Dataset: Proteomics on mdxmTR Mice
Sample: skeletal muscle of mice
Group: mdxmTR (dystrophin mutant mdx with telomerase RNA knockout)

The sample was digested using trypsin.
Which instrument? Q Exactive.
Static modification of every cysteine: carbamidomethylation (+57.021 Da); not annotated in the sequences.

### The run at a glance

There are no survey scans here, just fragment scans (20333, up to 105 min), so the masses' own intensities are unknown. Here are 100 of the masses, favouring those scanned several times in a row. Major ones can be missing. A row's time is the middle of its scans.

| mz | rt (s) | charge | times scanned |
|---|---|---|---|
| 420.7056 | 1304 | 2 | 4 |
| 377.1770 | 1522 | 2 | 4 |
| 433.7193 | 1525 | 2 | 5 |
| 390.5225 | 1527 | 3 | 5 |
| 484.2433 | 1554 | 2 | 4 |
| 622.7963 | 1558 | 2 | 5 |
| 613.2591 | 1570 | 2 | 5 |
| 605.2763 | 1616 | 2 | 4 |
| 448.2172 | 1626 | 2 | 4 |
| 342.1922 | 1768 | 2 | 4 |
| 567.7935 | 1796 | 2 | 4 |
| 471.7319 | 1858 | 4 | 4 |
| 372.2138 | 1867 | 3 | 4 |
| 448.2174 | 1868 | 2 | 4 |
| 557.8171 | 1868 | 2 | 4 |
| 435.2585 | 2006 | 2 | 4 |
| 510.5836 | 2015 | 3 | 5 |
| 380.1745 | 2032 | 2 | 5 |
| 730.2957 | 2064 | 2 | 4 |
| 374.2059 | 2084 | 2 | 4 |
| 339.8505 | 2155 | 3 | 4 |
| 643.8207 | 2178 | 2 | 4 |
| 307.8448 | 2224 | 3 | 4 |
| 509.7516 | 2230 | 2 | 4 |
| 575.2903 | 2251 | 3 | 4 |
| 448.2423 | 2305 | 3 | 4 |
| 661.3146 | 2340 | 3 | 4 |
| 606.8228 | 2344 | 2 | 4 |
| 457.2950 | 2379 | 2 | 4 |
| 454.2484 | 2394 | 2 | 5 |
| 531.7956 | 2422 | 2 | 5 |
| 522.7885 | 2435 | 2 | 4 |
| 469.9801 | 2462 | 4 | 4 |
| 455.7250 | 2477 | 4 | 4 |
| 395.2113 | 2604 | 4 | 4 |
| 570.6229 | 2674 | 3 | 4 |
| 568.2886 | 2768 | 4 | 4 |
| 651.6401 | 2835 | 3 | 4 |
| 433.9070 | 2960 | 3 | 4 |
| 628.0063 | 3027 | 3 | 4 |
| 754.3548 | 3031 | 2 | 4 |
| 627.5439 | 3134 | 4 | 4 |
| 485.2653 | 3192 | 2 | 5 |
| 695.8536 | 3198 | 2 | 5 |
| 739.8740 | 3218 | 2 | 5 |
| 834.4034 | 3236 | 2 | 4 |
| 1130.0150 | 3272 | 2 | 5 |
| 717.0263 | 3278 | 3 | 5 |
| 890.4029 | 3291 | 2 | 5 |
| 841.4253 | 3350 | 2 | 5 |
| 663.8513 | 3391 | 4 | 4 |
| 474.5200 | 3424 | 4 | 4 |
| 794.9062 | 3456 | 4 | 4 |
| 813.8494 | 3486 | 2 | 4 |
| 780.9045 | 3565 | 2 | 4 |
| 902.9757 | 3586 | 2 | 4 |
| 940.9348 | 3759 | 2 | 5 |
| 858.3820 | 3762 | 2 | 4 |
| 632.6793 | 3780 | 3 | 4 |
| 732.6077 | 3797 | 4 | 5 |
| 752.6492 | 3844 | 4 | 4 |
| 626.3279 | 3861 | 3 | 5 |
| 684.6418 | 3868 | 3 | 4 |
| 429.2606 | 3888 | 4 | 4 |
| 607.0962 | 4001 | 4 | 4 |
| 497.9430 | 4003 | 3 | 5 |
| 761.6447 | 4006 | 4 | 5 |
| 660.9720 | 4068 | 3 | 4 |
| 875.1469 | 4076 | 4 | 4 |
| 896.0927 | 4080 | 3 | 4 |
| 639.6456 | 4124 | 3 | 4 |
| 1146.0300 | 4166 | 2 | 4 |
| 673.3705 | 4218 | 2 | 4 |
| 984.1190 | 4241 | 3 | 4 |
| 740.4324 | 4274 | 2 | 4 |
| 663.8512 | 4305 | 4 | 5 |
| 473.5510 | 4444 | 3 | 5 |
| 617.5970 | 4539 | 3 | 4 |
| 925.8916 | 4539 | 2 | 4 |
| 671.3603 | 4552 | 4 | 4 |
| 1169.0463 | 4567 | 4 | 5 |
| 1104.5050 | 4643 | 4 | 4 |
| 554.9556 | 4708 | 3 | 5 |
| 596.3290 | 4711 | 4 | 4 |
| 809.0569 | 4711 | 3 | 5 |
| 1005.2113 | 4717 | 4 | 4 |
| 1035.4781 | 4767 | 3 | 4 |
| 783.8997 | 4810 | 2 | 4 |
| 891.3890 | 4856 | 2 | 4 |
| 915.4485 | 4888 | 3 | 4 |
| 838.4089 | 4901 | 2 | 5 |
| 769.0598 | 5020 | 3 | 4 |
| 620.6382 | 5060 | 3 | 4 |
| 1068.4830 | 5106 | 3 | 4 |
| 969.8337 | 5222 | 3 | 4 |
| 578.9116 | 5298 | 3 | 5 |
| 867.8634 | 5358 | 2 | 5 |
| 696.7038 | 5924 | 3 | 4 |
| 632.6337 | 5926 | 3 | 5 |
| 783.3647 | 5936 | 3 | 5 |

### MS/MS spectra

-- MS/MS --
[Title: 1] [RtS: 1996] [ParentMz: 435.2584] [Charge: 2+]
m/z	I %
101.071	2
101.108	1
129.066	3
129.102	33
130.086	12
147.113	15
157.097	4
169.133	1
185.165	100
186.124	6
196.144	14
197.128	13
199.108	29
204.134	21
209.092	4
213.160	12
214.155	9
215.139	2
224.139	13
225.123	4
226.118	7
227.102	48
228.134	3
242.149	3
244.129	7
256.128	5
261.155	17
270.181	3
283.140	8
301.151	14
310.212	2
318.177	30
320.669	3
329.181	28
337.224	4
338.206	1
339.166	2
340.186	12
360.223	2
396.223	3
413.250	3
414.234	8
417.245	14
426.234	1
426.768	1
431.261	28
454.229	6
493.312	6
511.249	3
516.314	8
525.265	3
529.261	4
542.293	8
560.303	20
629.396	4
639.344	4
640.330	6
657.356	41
Peak identities: 101.108 immonium K; 129.102 y1-18; 130.086 y1-17; 147.113 y1; 185.165 a2; 186.124 y2-18; 199.108 int(PE-28); 204.134 y2; 209.092 int(PE-18); 213.160 b2; 227.102 int(PE); 228.134 int(LN); 301.151 y3-17; 310.212 b3; 318.177 y3; 320.669 y6-17(2+); 329.181 y6(2+); 340.186 int(IPE); 413.250 y4-18; 414.234 y4-17; 431.261 y4; 454.229 int(PELN); 511.249 int(PELNG); 542.293 y5-18; 560.303 y5; 639.344 y6-18; 640.330 y6-17; 657.356 y6
Hits: {"VIPELNGK": "99%"}

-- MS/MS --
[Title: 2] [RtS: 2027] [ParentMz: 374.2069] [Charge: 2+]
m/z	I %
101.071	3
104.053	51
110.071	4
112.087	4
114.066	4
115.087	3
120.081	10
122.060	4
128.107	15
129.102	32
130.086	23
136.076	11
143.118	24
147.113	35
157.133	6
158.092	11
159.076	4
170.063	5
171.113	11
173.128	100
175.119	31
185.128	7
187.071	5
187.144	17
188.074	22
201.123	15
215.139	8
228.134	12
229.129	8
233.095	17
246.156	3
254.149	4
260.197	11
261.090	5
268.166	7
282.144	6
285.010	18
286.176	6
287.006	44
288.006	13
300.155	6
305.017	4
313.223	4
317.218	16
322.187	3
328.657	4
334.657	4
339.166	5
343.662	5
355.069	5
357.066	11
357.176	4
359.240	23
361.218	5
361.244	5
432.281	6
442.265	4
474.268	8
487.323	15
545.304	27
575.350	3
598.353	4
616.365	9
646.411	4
Peak identities: 104.053 immonium M; 129.102 y1-18; 130.086 y1-17; 147.113 y1; 228.134 int(GIG); 233.095 a2; 260.197 y2; 261.090 b2; 282.144 int(EGI-18); 300.155 int(EGI); 317.218 y3; 357.176 int(EGIG); 487.323 y5; 598.353 y6-18; 616.365 y6
Hits: {"MEGIGLK": "98%"}

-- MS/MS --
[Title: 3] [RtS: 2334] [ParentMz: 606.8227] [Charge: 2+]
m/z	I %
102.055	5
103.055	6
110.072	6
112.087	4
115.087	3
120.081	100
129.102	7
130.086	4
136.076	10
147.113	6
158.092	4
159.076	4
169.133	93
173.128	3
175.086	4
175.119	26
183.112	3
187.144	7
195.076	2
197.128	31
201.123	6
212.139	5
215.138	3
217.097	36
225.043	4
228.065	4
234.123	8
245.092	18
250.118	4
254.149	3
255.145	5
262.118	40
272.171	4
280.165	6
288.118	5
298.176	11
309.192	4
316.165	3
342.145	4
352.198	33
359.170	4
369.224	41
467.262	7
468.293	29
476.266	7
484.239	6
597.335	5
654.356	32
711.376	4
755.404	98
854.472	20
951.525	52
Peak identities: 102.055 immonium E; 112.087 immonium R-17; 120.081 immonium F; 158.092 y1-17; 159.076 int(TG); 169.133 int(PV-28); 173.128 int(VT-28); 175.119 y1; 183.112 int(VT-18); 197.128 int(PV); 201.123 int(VT); 234.123 a2; 245.092 b2-17; 255.145 y2-17; 262.118 b2; 272.171 y2; 280.165 int(PVT-18); 288.118 int(TGE); 298.176 int(PVT); 342.145 b3-17; 352.198 y3-17; 359.170 b3; 369.224 y3; 467.262 y9-18(2+); 468.293 y4; 476.266 y9(2+); 484.239 int(PVTGE); 597.335 y5; 654.356 y6; 755.404 y7; 854.472 y8; 951.525 y9
Hits: {"FNPVTGEVPPR": "99%"}

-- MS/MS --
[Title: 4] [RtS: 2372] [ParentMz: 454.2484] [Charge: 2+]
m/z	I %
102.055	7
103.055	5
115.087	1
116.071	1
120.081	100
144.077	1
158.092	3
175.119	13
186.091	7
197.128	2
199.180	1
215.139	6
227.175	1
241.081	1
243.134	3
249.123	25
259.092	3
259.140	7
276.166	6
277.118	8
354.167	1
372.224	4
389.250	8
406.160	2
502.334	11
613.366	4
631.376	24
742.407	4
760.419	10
Peak identities: 102.055 immonium E; 120.081 immonium F; 158.092 y1-17; 175.119 y1; 197.128 int(LT-18); 199.180 int(IL-28); 215.139 int(LT); 227.175 int(IL); 241.081 int(EE-18); 243.134 int(EI); 249.123 a2; 259.092 int(EE); 259.140 y2-17; 276.166 y2; 277.118 b2; 372.224 y3-17; 389.250 y3; 406.160 b3; 502.334 y4; 613.366 y5-18; 631.376 y5; 742.407 y6-18; 760.419 y6
Hits: {"FEEILTR": "99%"}

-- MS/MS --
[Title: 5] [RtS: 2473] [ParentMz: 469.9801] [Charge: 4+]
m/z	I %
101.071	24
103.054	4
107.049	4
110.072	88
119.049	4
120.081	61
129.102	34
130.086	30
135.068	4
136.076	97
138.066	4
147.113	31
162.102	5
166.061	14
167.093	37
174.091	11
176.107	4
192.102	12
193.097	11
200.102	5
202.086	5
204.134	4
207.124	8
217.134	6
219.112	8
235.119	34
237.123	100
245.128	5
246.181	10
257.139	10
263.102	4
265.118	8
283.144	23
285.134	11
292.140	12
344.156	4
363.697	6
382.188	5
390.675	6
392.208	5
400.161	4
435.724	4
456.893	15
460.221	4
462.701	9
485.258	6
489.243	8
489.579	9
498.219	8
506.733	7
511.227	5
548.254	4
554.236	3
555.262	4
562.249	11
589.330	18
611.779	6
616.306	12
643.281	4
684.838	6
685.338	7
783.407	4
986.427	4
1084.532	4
Peak identities: 101.071 immonium Q; 110.072 immonium H; 120.081 immonium F; 136.076 immonium Y; 200.102 int(AQ); 204.134 y2; 207.124 int(PH-28); 217.134 int(FP-28); 235.119 int(PH); 237.123 a2; 245.128 int(FP); 257.139 int(HF-28); 263.102 int(FD); 265.118 b2; 285.134 int(HF); 344.156 int(GSAQ); 382.188 int(FPH); 392.208 y8(2+); 400.161 int(HFD); 435.724 y9(2+); 456.893 y13(3+); 485.258 y10(2+); 489.243 y14(3+); 489.579 y14(3+)+i; 589.330 y6; 616.306 y12(2+); 684.838 y13(2+); 685.338 y13(2+)+i; 783.407 y8; 1084.532 y11
Hits: {"TYFPHFDVSHGSAQVKG": "98%"}

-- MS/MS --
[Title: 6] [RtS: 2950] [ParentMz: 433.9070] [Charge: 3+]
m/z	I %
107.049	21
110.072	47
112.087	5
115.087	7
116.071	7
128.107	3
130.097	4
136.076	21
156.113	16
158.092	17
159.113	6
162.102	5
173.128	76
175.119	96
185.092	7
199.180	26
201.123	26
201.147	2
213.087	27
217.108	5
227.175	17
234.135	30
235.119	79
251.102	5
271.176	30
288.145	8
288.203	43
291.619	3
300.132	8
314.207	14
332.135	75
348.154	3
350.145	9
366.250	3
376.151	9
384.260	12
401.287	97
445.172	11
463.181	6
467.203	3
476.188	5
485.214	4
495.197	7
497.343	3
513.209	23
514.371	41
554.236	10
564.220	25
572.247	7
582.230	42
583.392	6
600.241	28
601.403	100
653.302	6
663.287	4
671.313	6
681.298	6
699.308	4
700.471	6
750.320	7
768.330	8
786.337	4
Peak identities: 110.072 immonium H; 112.087 immonium R-17; 136.076 immonium Y; 158.092 y1-17; 173.128 int(SL-28); 175.119 y1; 185.092 int(PD-28); 199.180 int(LL-28); 201.123 int(SL); 201.147 y3(2+); 213.087 int(PD); 217.108 b2-18; 227.175 int(LL); 235.119 b2; 251.102 int(YS); 271.176 y2-17; 288.203 y2; 291.619 b5-18(2+); 314.207 int(SLL); 332.135 b3-18; 350.145 b3; 376.151 int(PDY); 384.260 y3-17; 401.287 y3; 463.181 int(PDYS); 485.214 a4; 495.197 b4-18; 497.343 y4-17; 513.209 b4; 514.371 y4; 572.247 a5; 582.230 b5-18; 583.392 y5-18; 600.241 b5; 601.403 y5; 671.313 a6; 681.298 b6-18; 699.308 b6; 700.471 y6; 768.330 b7-18; 786.337 b7
Hits: {"HPDYSVSLLLR": "99%"}

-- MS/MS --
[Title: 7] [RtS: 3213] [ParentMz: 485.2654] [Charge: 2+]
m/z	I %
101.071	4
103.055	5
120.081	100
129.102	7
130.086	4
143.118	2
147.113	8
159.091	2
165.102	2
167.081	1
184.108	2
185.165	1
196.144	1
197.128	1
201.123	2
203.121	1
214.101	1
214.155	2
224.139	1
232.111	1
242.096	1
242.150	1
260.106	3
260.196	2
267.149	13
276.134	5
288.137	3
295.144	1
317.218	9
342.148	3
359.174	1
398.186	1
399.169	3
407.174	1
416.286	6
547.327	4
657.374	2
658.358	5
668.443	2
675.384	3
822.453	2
Peak identities: 101.071 immonium Q; 120.081 immonium F; 129.102 y1-18; 130.086 y1-17; 147.113 y1; 232.111 int(QM-28); 260.106 int(QM); 260.196 y2; 267.149 a2; 276.134 int(FQ); 288.137 int(MVG); 295.144 b2; 317.218 y3; 359.174 int(QMV); 407.174 int(FQM); 416.286 y4; 547.327 y5; 658.358 y6-17; 675.384 y6; 822.453 y7
Hits: {"FFQMVGLK": "99%"}

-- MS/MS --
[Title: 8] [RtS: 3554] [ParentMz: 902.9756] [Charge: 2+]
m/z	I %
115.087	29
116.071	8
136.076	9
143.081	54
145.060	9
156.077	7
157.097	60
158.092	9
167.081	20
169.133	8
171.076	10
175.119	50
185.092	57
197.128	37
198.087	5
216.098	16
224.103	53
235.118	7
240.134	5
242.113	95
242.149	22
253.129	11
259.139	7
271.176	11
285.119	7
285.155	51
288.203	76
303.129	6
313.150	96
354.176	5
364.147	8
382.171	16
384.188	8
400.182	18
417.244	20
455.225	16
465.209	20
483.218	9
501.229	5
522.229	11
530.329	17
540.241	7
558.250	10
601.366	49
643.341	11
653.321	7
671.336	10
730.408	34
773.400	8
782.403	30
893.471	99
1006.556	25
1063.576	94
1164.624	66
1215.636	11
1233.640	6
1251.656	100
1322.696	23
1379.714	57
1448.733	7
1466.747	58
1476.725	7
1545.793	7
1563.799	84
Peak identities: 115.087 a2; 136.076 immonium Y; 143.081 b2; 145.060 int(SG); 157.097 int(PS-28); 158.092 y1-17; 167.081 int(PS-18); 169.133 int(VP-28); 175.119 y1; 185.092 int(PS); 197.128 int(VP); 198.087 int(SGA-18); 216.098 int(SGA); 224.103 int(PSG-18); 242.113 int(PSG); 242.149 b3; 271.176 y2-17; 288.203 y2; 303.129 int(SGAS); 313.150 int(PSGA); 364.147 int(YEA); 400.182 int(PSGAS); 417.244 y3; 501.229 int(PSGAST); 530.329 y4; 601.366 y5; 730.408 y6; 773.400 y15-18(2+); 782.403 y15(2+); 893.471 y7; 1006.556 y8; 1063.576 y9; 1164.624 y10; 1233.640 y11-18; 1251.656 y11; 1322.696 y12; 1379.714 y13; 1448.733 y14-18; 1466.747 y14; 1545.793 y15-18; 1563.799 y15
Hits: {"AAVPSGASTGIYEALELR": "99%"}

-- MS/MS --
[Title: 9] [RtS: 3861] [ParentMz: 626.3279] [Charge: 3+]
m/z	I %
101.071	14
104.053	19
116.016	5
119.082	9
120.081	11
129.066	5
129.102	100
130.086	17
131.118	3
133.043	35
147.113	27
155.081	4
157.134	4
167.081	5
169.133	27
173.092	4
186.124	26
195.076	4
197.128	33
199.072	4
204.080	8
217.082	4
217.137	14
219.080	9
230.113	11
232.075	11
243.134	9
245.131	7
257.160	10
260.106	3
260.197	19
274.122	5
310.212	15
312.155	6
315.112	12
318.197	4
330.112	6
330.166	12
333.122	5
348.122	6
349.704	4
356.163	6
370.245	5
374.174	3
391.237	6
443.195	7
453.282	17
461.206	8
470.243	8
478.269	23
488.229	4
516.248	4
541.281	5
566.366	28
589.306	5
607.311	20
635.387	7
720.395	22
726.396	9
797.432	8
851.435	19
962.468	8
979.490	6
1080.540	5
Peak identities: 101.071 a2; 104.053 immonium M; 120.081 b3-18(2+); 129.066 b2; 129.102 y1-18; 130.086 y1-17; 133.043 immonium C(cam); 147.113 y1; 257.160 b3; 260.197 y2; 310.212 int(PVI); 312.155 int(LES-18); 315.112 int(CAT-18); 330.112 int(ESM-18); 330.166 int(LES); 333.122 int(CAT); 348.122 int(ESM); 356.163 int(MLE-18); 374.174 int(MLE); 391.237 y3; 453.282 b5; 461.206 int(MLES); 470.243 int(PVIC); 478.269 y4; 541.281 int(PVICA); 566.366 b6; 589.306 y5-18; 607.311 y5; 720.395 y6; 726.396 b7; 797.432 b8; 851.435 y7; 962.468 y8-17; 979.490 y8; 1080.540 y9
Hits: {"AGKPVICATQMLESMIK": "99%"}

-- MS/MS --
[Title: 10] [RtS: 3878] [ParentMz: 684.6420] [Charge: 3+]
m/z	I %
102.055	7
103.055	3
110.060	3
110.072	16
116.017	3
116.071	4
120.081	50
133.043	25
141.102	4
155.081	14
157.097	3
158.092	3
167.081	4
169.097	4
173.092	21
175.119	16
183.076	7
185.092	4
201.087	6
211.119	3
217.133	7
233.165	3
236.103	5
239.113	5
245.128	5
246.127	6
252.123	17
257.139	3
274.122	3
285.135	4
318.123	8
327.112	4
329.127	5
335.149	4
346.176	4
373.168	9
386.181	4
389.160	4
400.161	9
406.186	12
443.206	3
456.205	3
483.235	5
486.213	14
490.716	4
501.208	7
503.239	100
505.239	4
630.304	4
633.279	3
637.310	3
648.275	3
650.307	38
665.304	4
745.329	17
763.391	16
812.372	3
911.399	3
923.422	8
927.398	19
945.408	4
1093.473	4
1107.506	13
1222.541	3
Peak identities: 102.055 a1; 110.072 immonium H; 120.081 immonium F; 133.043 immonium C(cam); 141.102 int(AP-28); 157.097 int(PS-28); 158.092 y1-17; 167.081 int(PS-18); 169.097 int(AP); 173.092 a2; 175.119 y1; 183.076 b2-18; 185.092 int(PS); 201.087 b2; 211.119 int(TH-28); 217.133 int(PF-28); 239.113 int(TH); 245.128 int(PF); 246.127 int(CL-28); 252.123 y4(2+); 257.139 int(HF-28); 274.122 int(CL); 285.135 int(HF); 318.123 y2-17; 329.127 int(PAC); 335.149 y2; 346.176 int(PFT); 386.181 int(FTH); 389.160 y3-17; 400.161 int(HFD); 406.186 y3; 483.235 int(PFTH); 486.213 y4-17; 501.208 int(THFD); 503.239 y4; 630.304 int(PFTHF); 633.279 y5-17; 650.307 y5; 665.304 b6-18; 745.329 int(PFTHFD); 763.391 y6; 812.372 b7-18; 923.422 y7; 927.398 b8-18; 945.408 b8; 1107.506 y9; 1222.541 y10
Hits: {"EAPFTHFDPSCLFPACR": "99%"}

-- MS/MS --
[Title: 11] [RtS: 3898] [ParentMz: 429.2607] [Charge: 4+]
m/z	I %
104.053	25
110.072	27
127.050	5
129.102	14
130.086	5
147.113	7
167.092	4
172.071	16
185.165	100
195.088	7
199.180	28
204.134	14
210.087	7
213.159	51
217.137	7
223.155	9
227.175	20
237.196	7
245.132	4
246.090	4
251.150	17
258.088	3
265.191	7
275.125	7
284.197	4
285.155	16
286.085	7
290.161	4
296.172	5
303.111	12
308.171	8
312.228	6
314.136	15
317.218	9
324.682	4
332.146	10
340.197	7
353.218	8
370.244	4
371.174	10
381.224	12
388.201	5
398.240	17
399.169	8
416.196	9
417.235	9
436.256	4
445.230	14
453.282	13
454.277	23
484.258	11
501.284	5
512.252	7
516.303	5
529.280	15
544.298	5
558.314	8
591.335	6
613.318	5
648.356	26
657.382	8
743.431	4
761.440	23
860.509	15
Peak identities: 104.053 immonium M; 110.072 immonium H; 129.102 y1-18; 130.086 y1-17; 147.113 y1; 199.180 a2; 204.134 y2; 227.175 b2; 284.197 b3; 285.155 int(LGN); 296.172 y5(2+); 303.111 int(GNM); 308.171 int(LGH); 312.228 int(VIV); 317.218 y3; 324.682 y6(2+); 332.146 int(GHH); 370.244 a4; 381.224 y7(2+); 398.240 b4; 416.196 int(LGNM); 445.230 int(LGHH); 454.277 y4; 501.284 a5; 512.252 b5-17; 529.280 b5; 591.335 y5; 648.356 y6; 761.440 y7; 860.509 y8
Hits: {"LLGNMIVIVLGHHLGK": "99%"}

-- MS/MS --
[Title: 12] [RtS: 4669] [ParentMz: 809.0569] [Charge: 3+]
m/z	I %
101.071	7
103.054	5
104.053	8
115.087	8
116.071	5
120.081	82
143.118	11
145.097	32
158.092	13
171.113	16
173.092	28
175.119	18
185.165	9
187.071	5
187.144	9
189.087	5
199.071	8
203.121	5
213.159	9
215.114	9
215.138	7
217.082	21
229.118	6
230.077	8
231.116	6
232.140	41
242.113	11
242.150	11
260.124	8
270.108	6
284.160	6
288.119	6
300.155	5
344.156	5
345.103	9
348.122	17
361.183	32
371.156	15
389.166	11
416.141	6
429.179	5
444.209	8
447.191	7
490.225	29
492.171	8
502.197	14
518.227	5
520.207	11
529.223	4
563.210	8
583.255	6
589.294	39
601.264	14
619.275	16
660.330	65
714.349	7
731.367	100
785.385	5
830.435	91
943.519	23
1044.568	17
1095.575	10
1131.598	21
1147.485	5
Peak identities: 104.053 immonium M; 120.081 immonium F; 143.118 int(VA-28); 145.097 a2; 158.092 y1-17; 171.113 int(VA); 173.092 b2; 175.119 y1; 185.165 int(VL-28); 187.071 int(AD); 187.144 int(TI-28); 189.087 int(ST); 199.071 int(SE-18); 203.121 int(MV-28); 213.159 int(VL); 215.114 y2-17; 215.138 int(TI); 217.082 int(SE); 229.118 int(VE); 230.077 int(DN); 231.116 int(MV); 232.140 y2; 242.113 b3-18; 242.150 int(VAA); 260.124 b3; 270.108 int(ASE-18); 288.119 int(ASE); 300.155 int(LAD); 344.156 y3-17; 345.103 int(DDN); 348.122 int(SEM); 361.183 y3; 371.156 b4-18; 389.166 b4; 416.141 int(ADDN); 447.191 int(SEMV); 490.225 y4; 492.171 int(DDNF); 502.197 b5-18; 520.207 b5; 589.294 y5; 601.264 b6-18; 619.275 b6; 660.330 y6; 714.349 b7-18; 731.367 y7; 785.385 b8-18; 830.435 y8; 943.519 y9; 1044.568 y10; 1131.598 y11; 1147.485 b11
Hits: {"TASEMVLADDNFSTIVAAVEEGR": "99%"}

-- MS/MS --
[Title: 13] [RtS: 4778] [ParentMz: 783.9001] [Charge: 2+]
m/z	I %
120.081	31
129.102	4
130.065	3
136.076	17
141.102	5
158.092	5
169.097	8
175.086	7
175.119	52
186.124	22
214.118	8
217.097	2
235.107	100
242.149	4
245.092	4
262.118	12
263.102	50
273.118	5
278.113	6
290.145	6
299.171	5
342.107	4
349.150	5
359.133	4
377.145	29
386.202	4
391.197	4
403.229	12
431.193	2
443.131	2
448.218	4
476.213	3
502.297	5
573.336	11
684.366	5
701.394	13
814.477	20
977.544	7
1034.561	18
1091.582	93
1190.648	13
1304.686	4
Peak identities: 120.081 immonium F; 136.076 immonium Y; 158.092 y1-17; 175.119 y1; 186.124 int(NV-28); 214.118 int(NV); 235.107 a2; 242.149 int(IQ); 245.092 b2-18; 262.118 int(FN); 263.102 b2; 273.118 y2-17; 278.113 int(GGY); 290.145 y2; 299.171 int(QAV); 349.150 a3; 359.133 b3-18; 377.145 b3; 386.202 y3-17; 391.197 int(GGYI); 403.229 y3; 448.218 a4; 476.213 b4; 502.297 y4; 573.336 y5; 684.366 y6-17; 701.394 y6; 814.477 y7; 977.544 y8; 1034.561 y9; 1091.582 y10; 1190.648 y11; 1304.686 y12
Hits: {"DFNVGGYIQAVLDR": "99%"}

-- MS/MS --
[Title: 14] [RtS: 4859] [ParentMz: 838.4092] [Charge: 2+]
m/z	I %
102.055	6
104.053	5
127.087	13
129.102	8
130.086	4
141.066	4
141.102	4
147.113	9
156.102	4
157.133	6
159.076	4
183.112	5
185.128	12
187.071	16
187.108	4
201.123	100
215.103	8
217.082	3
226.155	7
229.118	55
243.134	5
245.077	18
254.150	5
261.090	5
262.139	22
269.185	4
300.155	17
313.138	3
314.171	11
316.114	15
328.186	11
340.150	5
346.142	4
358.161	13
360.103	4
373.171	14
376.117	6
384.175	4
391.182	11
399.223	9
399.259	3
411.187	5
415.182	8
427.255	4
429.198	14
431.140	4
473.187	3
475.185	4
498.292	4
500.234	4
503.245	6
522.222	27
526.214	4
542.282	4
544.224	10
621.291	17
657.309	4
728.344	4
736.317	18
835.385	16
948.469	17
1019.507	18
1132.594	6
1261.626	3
Peak identities: 102.055 immonium E; 104.053 immonium M; 129.102 y1-18; 130.086 y1-17; 147.113 y1; 157.133 int(LA-28); 159.076 int(AD-28); 185.128 int(LA); 187.071 int(AD); 187.108 int(VD-28); 201.123 a2; 215.103 int(VD); 217.082 int(DE-28); 229.118 b2; 243.134 int(EL); 245.077 int(DE); 261.090 int(ME); 262.139 y2; 300.155 b3; 314.171 int(ELA); 316.114 int(ADE); 328.186 int(LVD); 340.150 int(DEL-18); 346.142 int(DVM); 358.161 int(DEL); 373.171 y3-18; 376.117 int(MED); 391.182 y3; 399.223 int(ALVD); 415.182 b4; 427.255 int(ELAL); 429.198 int(LADE); 475.185 int(DVME); 522.222 y4; 526.214 b5-18; 544.224 b5; 621.291 y5; 657.309 b6; 728.344 b7; 736.317 y6; 835.385 y7; 948.469 y8; 1019.507 y9; 1132.594 y10; 1261.626 y11
Hits: {"DLADELALVDVMEDK": "99%"}

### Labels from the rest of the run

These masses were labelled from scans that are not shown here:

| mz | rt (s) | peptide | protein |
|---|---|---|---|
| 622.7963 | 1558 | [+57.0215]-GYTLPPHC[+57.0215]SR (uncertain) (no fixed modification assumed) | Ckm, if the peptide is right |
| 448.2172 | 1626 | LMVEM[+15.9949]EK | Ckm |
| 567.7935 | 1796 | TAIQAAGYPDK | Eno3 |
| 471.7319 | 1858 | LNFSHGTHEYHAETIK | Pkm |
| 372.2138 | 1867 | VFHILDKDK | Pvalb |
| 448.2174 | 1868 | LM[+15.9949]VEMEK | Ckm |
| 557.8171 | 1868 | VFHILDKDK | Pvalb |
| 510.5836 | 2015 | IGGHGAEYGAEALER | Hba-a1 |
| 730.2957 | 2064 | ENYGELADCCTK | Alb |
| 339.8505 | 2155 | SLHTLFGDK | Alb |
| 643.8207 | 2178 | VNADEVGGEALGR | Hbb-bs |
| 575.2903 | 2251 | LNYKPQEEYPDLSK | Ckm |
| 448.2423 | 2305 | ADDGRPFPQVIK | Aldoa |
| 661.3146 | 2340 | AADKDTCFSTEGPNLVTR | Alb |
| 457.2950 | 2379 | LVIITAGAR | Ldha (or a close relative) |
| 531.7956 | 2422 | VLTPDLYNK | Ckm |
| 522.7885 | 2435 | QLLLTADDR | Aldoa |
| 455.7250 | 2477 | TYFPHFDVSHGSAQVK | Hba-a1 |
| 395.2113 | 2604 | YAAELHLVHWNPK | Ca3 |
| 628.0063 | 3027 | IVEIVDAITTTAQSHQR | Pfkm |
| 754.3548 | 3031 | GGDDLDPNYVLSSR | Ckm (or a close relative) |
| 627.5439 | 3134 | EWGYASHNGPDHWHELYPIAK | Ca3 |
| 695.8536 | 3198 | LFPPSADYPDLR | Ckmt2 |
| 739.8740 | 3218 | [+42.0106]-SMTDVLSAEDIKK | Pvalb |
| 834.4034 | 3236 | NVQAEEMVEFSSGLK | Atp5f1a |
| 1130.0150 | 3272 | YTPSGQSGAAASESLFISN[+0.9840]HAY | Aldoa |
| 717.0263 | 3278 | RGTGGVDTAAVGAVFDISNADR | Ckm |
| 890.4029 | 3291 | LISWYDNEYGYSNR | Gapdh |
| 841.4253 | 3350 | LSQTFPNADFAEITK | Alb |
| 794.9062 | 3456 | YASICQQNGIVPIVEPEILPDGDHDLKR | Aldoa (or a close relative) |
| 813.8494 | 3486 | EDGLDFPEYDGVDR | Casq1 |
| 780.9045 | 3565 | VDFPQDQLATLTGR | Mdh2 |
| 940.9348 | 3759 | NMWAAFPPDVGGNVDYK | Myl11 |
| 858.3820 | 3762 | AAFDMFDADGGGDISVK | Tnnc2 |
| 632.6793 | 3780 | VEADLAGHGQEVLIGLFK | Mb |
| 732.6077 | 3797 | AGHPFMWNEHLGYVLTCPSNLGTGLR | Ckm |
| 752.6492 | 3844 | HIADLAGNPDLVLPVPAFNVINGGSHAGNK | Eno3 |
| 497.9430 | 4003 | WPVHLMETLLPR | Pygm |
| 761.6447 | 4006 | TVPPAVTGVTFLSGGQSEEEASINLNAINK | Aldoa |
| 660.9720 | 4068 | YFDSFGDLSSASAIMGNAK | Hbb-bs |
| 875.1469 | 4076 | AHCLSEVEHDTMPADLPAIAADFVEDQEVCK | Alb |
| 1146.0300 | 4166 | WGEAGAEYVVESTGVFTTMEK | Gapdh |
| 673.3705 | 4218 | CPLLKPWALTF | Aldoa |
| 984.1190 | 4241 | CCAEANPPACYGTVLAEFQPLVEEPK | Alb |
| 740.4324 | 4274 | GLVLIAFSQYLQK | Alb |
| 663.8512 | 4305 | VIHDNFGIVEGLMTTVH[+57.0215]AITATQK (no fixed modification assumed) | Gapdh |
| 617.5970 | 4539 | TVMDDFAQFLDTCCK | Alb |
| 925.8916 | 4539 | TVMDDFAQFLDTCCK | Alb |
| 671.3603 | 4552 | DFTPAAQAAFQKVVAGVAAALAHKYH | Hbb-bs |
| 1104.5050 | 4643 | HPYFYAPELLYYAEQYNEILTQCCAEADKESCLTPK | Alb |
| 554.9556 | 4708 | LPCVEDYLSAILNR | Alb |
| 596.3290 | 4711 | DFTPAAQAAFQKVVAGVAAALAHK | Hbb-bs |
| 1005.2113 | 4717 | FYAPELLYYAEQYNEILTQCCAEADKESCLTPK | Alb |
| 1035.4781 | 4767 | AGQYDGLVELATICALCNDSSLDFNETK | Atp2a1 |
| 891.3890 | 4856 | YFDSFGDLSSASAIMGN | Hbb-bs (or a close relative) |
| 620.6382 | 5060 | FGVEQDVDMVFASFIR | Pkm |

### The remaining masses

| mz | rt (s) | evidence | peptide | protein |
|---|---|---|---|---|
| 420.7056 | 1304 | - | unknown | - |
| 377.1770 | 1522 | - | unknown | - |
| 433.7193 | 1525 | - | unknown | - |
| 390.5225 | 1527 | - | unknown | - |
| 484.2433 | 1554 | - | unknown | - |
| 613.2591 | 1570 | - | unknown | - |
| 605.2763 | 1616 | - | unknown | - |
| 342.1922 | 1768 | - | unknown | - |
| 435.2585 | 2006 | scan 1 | VIPELNGK | Gapdh |
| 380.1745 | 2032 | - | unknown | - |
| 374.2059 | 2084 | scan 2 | MEGIGLK | Arl6ip5 |
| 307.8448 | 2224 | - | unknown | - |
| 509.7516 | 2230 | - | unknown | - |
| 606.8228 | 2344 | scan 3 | FNPVTGEVPPR | Hpx |
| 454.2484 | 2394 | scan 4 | FEEILTR | Ckm |
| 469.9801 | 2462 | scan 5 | TYFPHFDVSHGSAQVKG | Hba-a1 |
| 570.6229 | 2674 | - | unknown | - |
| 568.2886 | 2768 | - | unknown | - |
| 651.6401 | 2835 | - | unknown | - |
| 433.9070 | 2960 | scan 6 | HPDYSVSLLLR | Alb |
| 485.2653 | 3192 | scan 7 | FFQMVGLK | Pvalb |
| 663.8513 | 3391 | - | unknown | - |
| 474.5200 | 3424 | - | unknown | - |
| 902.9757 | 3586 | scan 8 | AAVPSGASTGIYEALELR | Eno3 (or a close relative) |
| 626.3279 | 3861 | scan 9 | AGKPVICATQMLESMIK | Pkm |
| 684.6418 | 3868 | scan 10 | EAPFTHFDPSCLFPACR | Ca3 |
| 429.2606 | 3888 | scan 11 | LLGNMIVIVLGHHLGK | Hbb-bs |
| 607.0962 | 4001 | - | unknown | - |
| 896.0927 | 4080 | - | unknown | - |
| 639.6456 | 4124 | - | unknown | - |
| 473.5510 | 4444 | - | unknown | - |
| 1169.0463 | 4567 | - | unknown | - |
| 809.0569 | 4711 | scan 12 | TASEMVLADDNFSTIVAAVEEGR | Atp2a1 (or a close relative) |
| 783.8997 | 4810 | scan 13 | DFNVGGYIQAVLDR | Pygm |
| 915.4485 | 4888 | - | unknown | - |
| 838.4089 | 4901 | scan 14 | DLADELALVDVMEDK | Ldha |
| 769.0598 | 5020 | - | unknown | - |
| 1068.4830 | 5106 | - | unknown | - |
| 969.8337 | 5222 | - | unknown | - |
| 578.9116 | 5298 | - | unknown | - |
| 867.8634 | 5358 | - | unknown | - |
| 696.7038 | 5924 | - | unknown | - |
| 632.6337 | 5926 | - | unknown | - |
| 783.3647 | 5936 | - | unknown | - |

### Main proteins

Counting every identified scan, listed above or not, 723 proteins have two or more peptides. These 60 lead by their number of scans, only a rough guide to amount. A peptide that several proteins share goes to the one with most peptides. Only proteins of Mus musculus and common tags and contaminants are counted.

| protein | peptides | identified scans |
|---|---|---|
| Creatine kinase M-type (Ckm, P07310) | 42 | 424 |
| Albumin (Alb, P07724) | 75 | 323 |
| Beta-enolase (Eno3, P21550) | 38 | 290 |
| Glyceraldehyde-3-phosphate dehydrogenase (Gapdh, P16858) | 46 | 233 |
| Glycogen phosphorylase, muscle form (Pygm, Q9WUB3) | 75 | 223 |
| Sarcoplasmic/endoplasmic reticulum calcium ATPase 1 (Atp2a1, Q8R429) | 61 | 210 |
| Fructose-bisphosphate aldolase A (Aldoa, P05064) | 44 | 200 |
| Parvalbumin alpha (Pvalb, P32848) | 25 | 172 |
| Pyruvate kinase PKM (Pkm, P52480) | 53 | 144 |
| Beta-globin (Hbb-bs, A8DUK4) | 21 | 129 |
| Myosin-4 (Myh4, Q5SX39) | 98 | 128 |
| Myomesin 2 (Myom2, Q14BI5) | 74 | 106 |
| Aconitate hydratase, mitochondrial (Aco2, Q99KI0) | 48 | 104 |
| ATP-dependent 6-phosphofructokinase, muscle type (Pfkm, P47857) | 50 | 101 |
| Serotransferrin (Tf, Q921I1) | 52 | 96 |
| Actin, alpha skeletal muscle (Acta1, P68134) | 28 | 95 |
| Carbonic anhydrase 3 (Ca3, P16015) | 30 | 94 |
| L-lactate dehydrogenase A chain (Ldha, P06151) | 40 | 92 |
| Glycogen debranching enzyme (Agl, F8VPN4) | 71 | 83 |
| Calsequestrin-1 (Casq1, O09165) | 36 | 80 |
| ATP synthase F(1) complex catalytic subunit beta, mitochondrial (Atp5f1b, P56480) | 30 | 79 |
| Myomesin-1 (Myom1, Q62234) | 64 | 77 |
| Phosphoglycerate kinase 1 (Pgk1, P09411) | 32 | 74 |
| Phosphoglycerate mutase 2 (Pgam2, O70250) | 23 | 74 |
| Alpha globin 1 (Hba-a1, Q91VB8) | 19 | 73 |
| Glucose-6-phosphate isomerase (Gpi, P06745) | 35 | 72 |
| ATP synthase F(1) complex subunit alpha, mitochondrial (Atp5f1a, Q03265) | 33 | 70 |
| Triosephosphate isomerase (Tpi1, P17751) | 25 | 70 |
| Phosphoglucomutase-1 (Pgm1, Q9D0F9) | 32 | 68 |
| Pregnancy zone protein (Pzp, Q61838) | 53 | 65 |
| Myoglobin (Mb, P04247) | 18 | 57 |
| 2-oxoglutarate dehydrogenase complex component E1 (Ogdh, Q60597) | 42 | 56 |
| Annexin A6 (Anxa6, P14824) | 37 | 55 |
| Titin (Ttn, A2ASS6) | 51 | 52 |
| Sarcalumenin (Srl, Q7TQ48) | 31 | 52 |
| Creatine kinase S-type, mitochondrial (Ckmt2, Q6P8J7) | 22 | 51 |
| Malate dehydrogenase, mitochondrial (Mdh2, P08249) | 21 | 51 |
| Aspartate aminotransferase, mitochondrial (Got2, P05202) | 28 | 50 |
| Plectin (Plec, Q9QXS1) | 48 | 48 |
| Filamin-C (Flnc, Q8VHX6) | 45 | 48 |
| ADP/ATP translocase 1 (Slc25a4, P48962) | 24 | 48 |
| Myosin-binding protein C, fast-type (Mybpc2, Q5XKE0) | 39 | 47 |
| Alpha-1-antitrypsin 1-2 (Serpina1b, P22599) | 26 | 46 |
| Heat shock cognate 71 kDa protein (Hspa8, P63017) | 28 | 45 |
| Myosin regulatory light chain 11 (Myl11, P97457) | 18 | 45 |
| Adenylate kinase isoenzyme 1 (Ak1, Q9R0Y5) | 16 | 45 |
| Myosin-binding protein C, slow-type (Mybpc1, A0A571BEN1) | 37 | 44 |
| Transitional endoplasmic reticulum ATPase (Vcp, Q01853) | 35 | 43 |
| Hemopexin (Hpx, Q91X72) | 21 | 42 |
| Tropomyosin alpha-1 chain (Tpm1, P58771) | 19 | 42 |
| Elongation factor 2 (Eef2, P58252) | 34 | 41 |
| Aspartate aminotransferase, cytoplasmic (Got1, P05201) | 26 | 41 |
| Myosin light chain 1/3, skeletal muscle isoform (Myl1, P05977) | 19 | 40 |
| Serine (or cysteine) peptidase inhibitor, clade A, member 3K (Serpina3k, A0A0R4J0I1) | 17 | 40 |
| Heat shock protein HSP 90-beta (Hsp90ab1, P11499) | 29 | 39 |
| Malate dehydrogenase, cytoplasmic (Mdh1, P14152) | 19 | 39 |
| Complement C3 (C3, P01027) | 36 | 38 |
| Elongation factor 1-alpha 2 (Eef1a2, P62631) | 24 | 38 |
| Glycerol-3-phosphate dehydrogenase [NAD(+)], cytoplasmic (Gpd1, P13707) | 23 | 37 |
| Ryanodine receptor 1 (Ryr1, E9PZQ0) | 36 | 36 |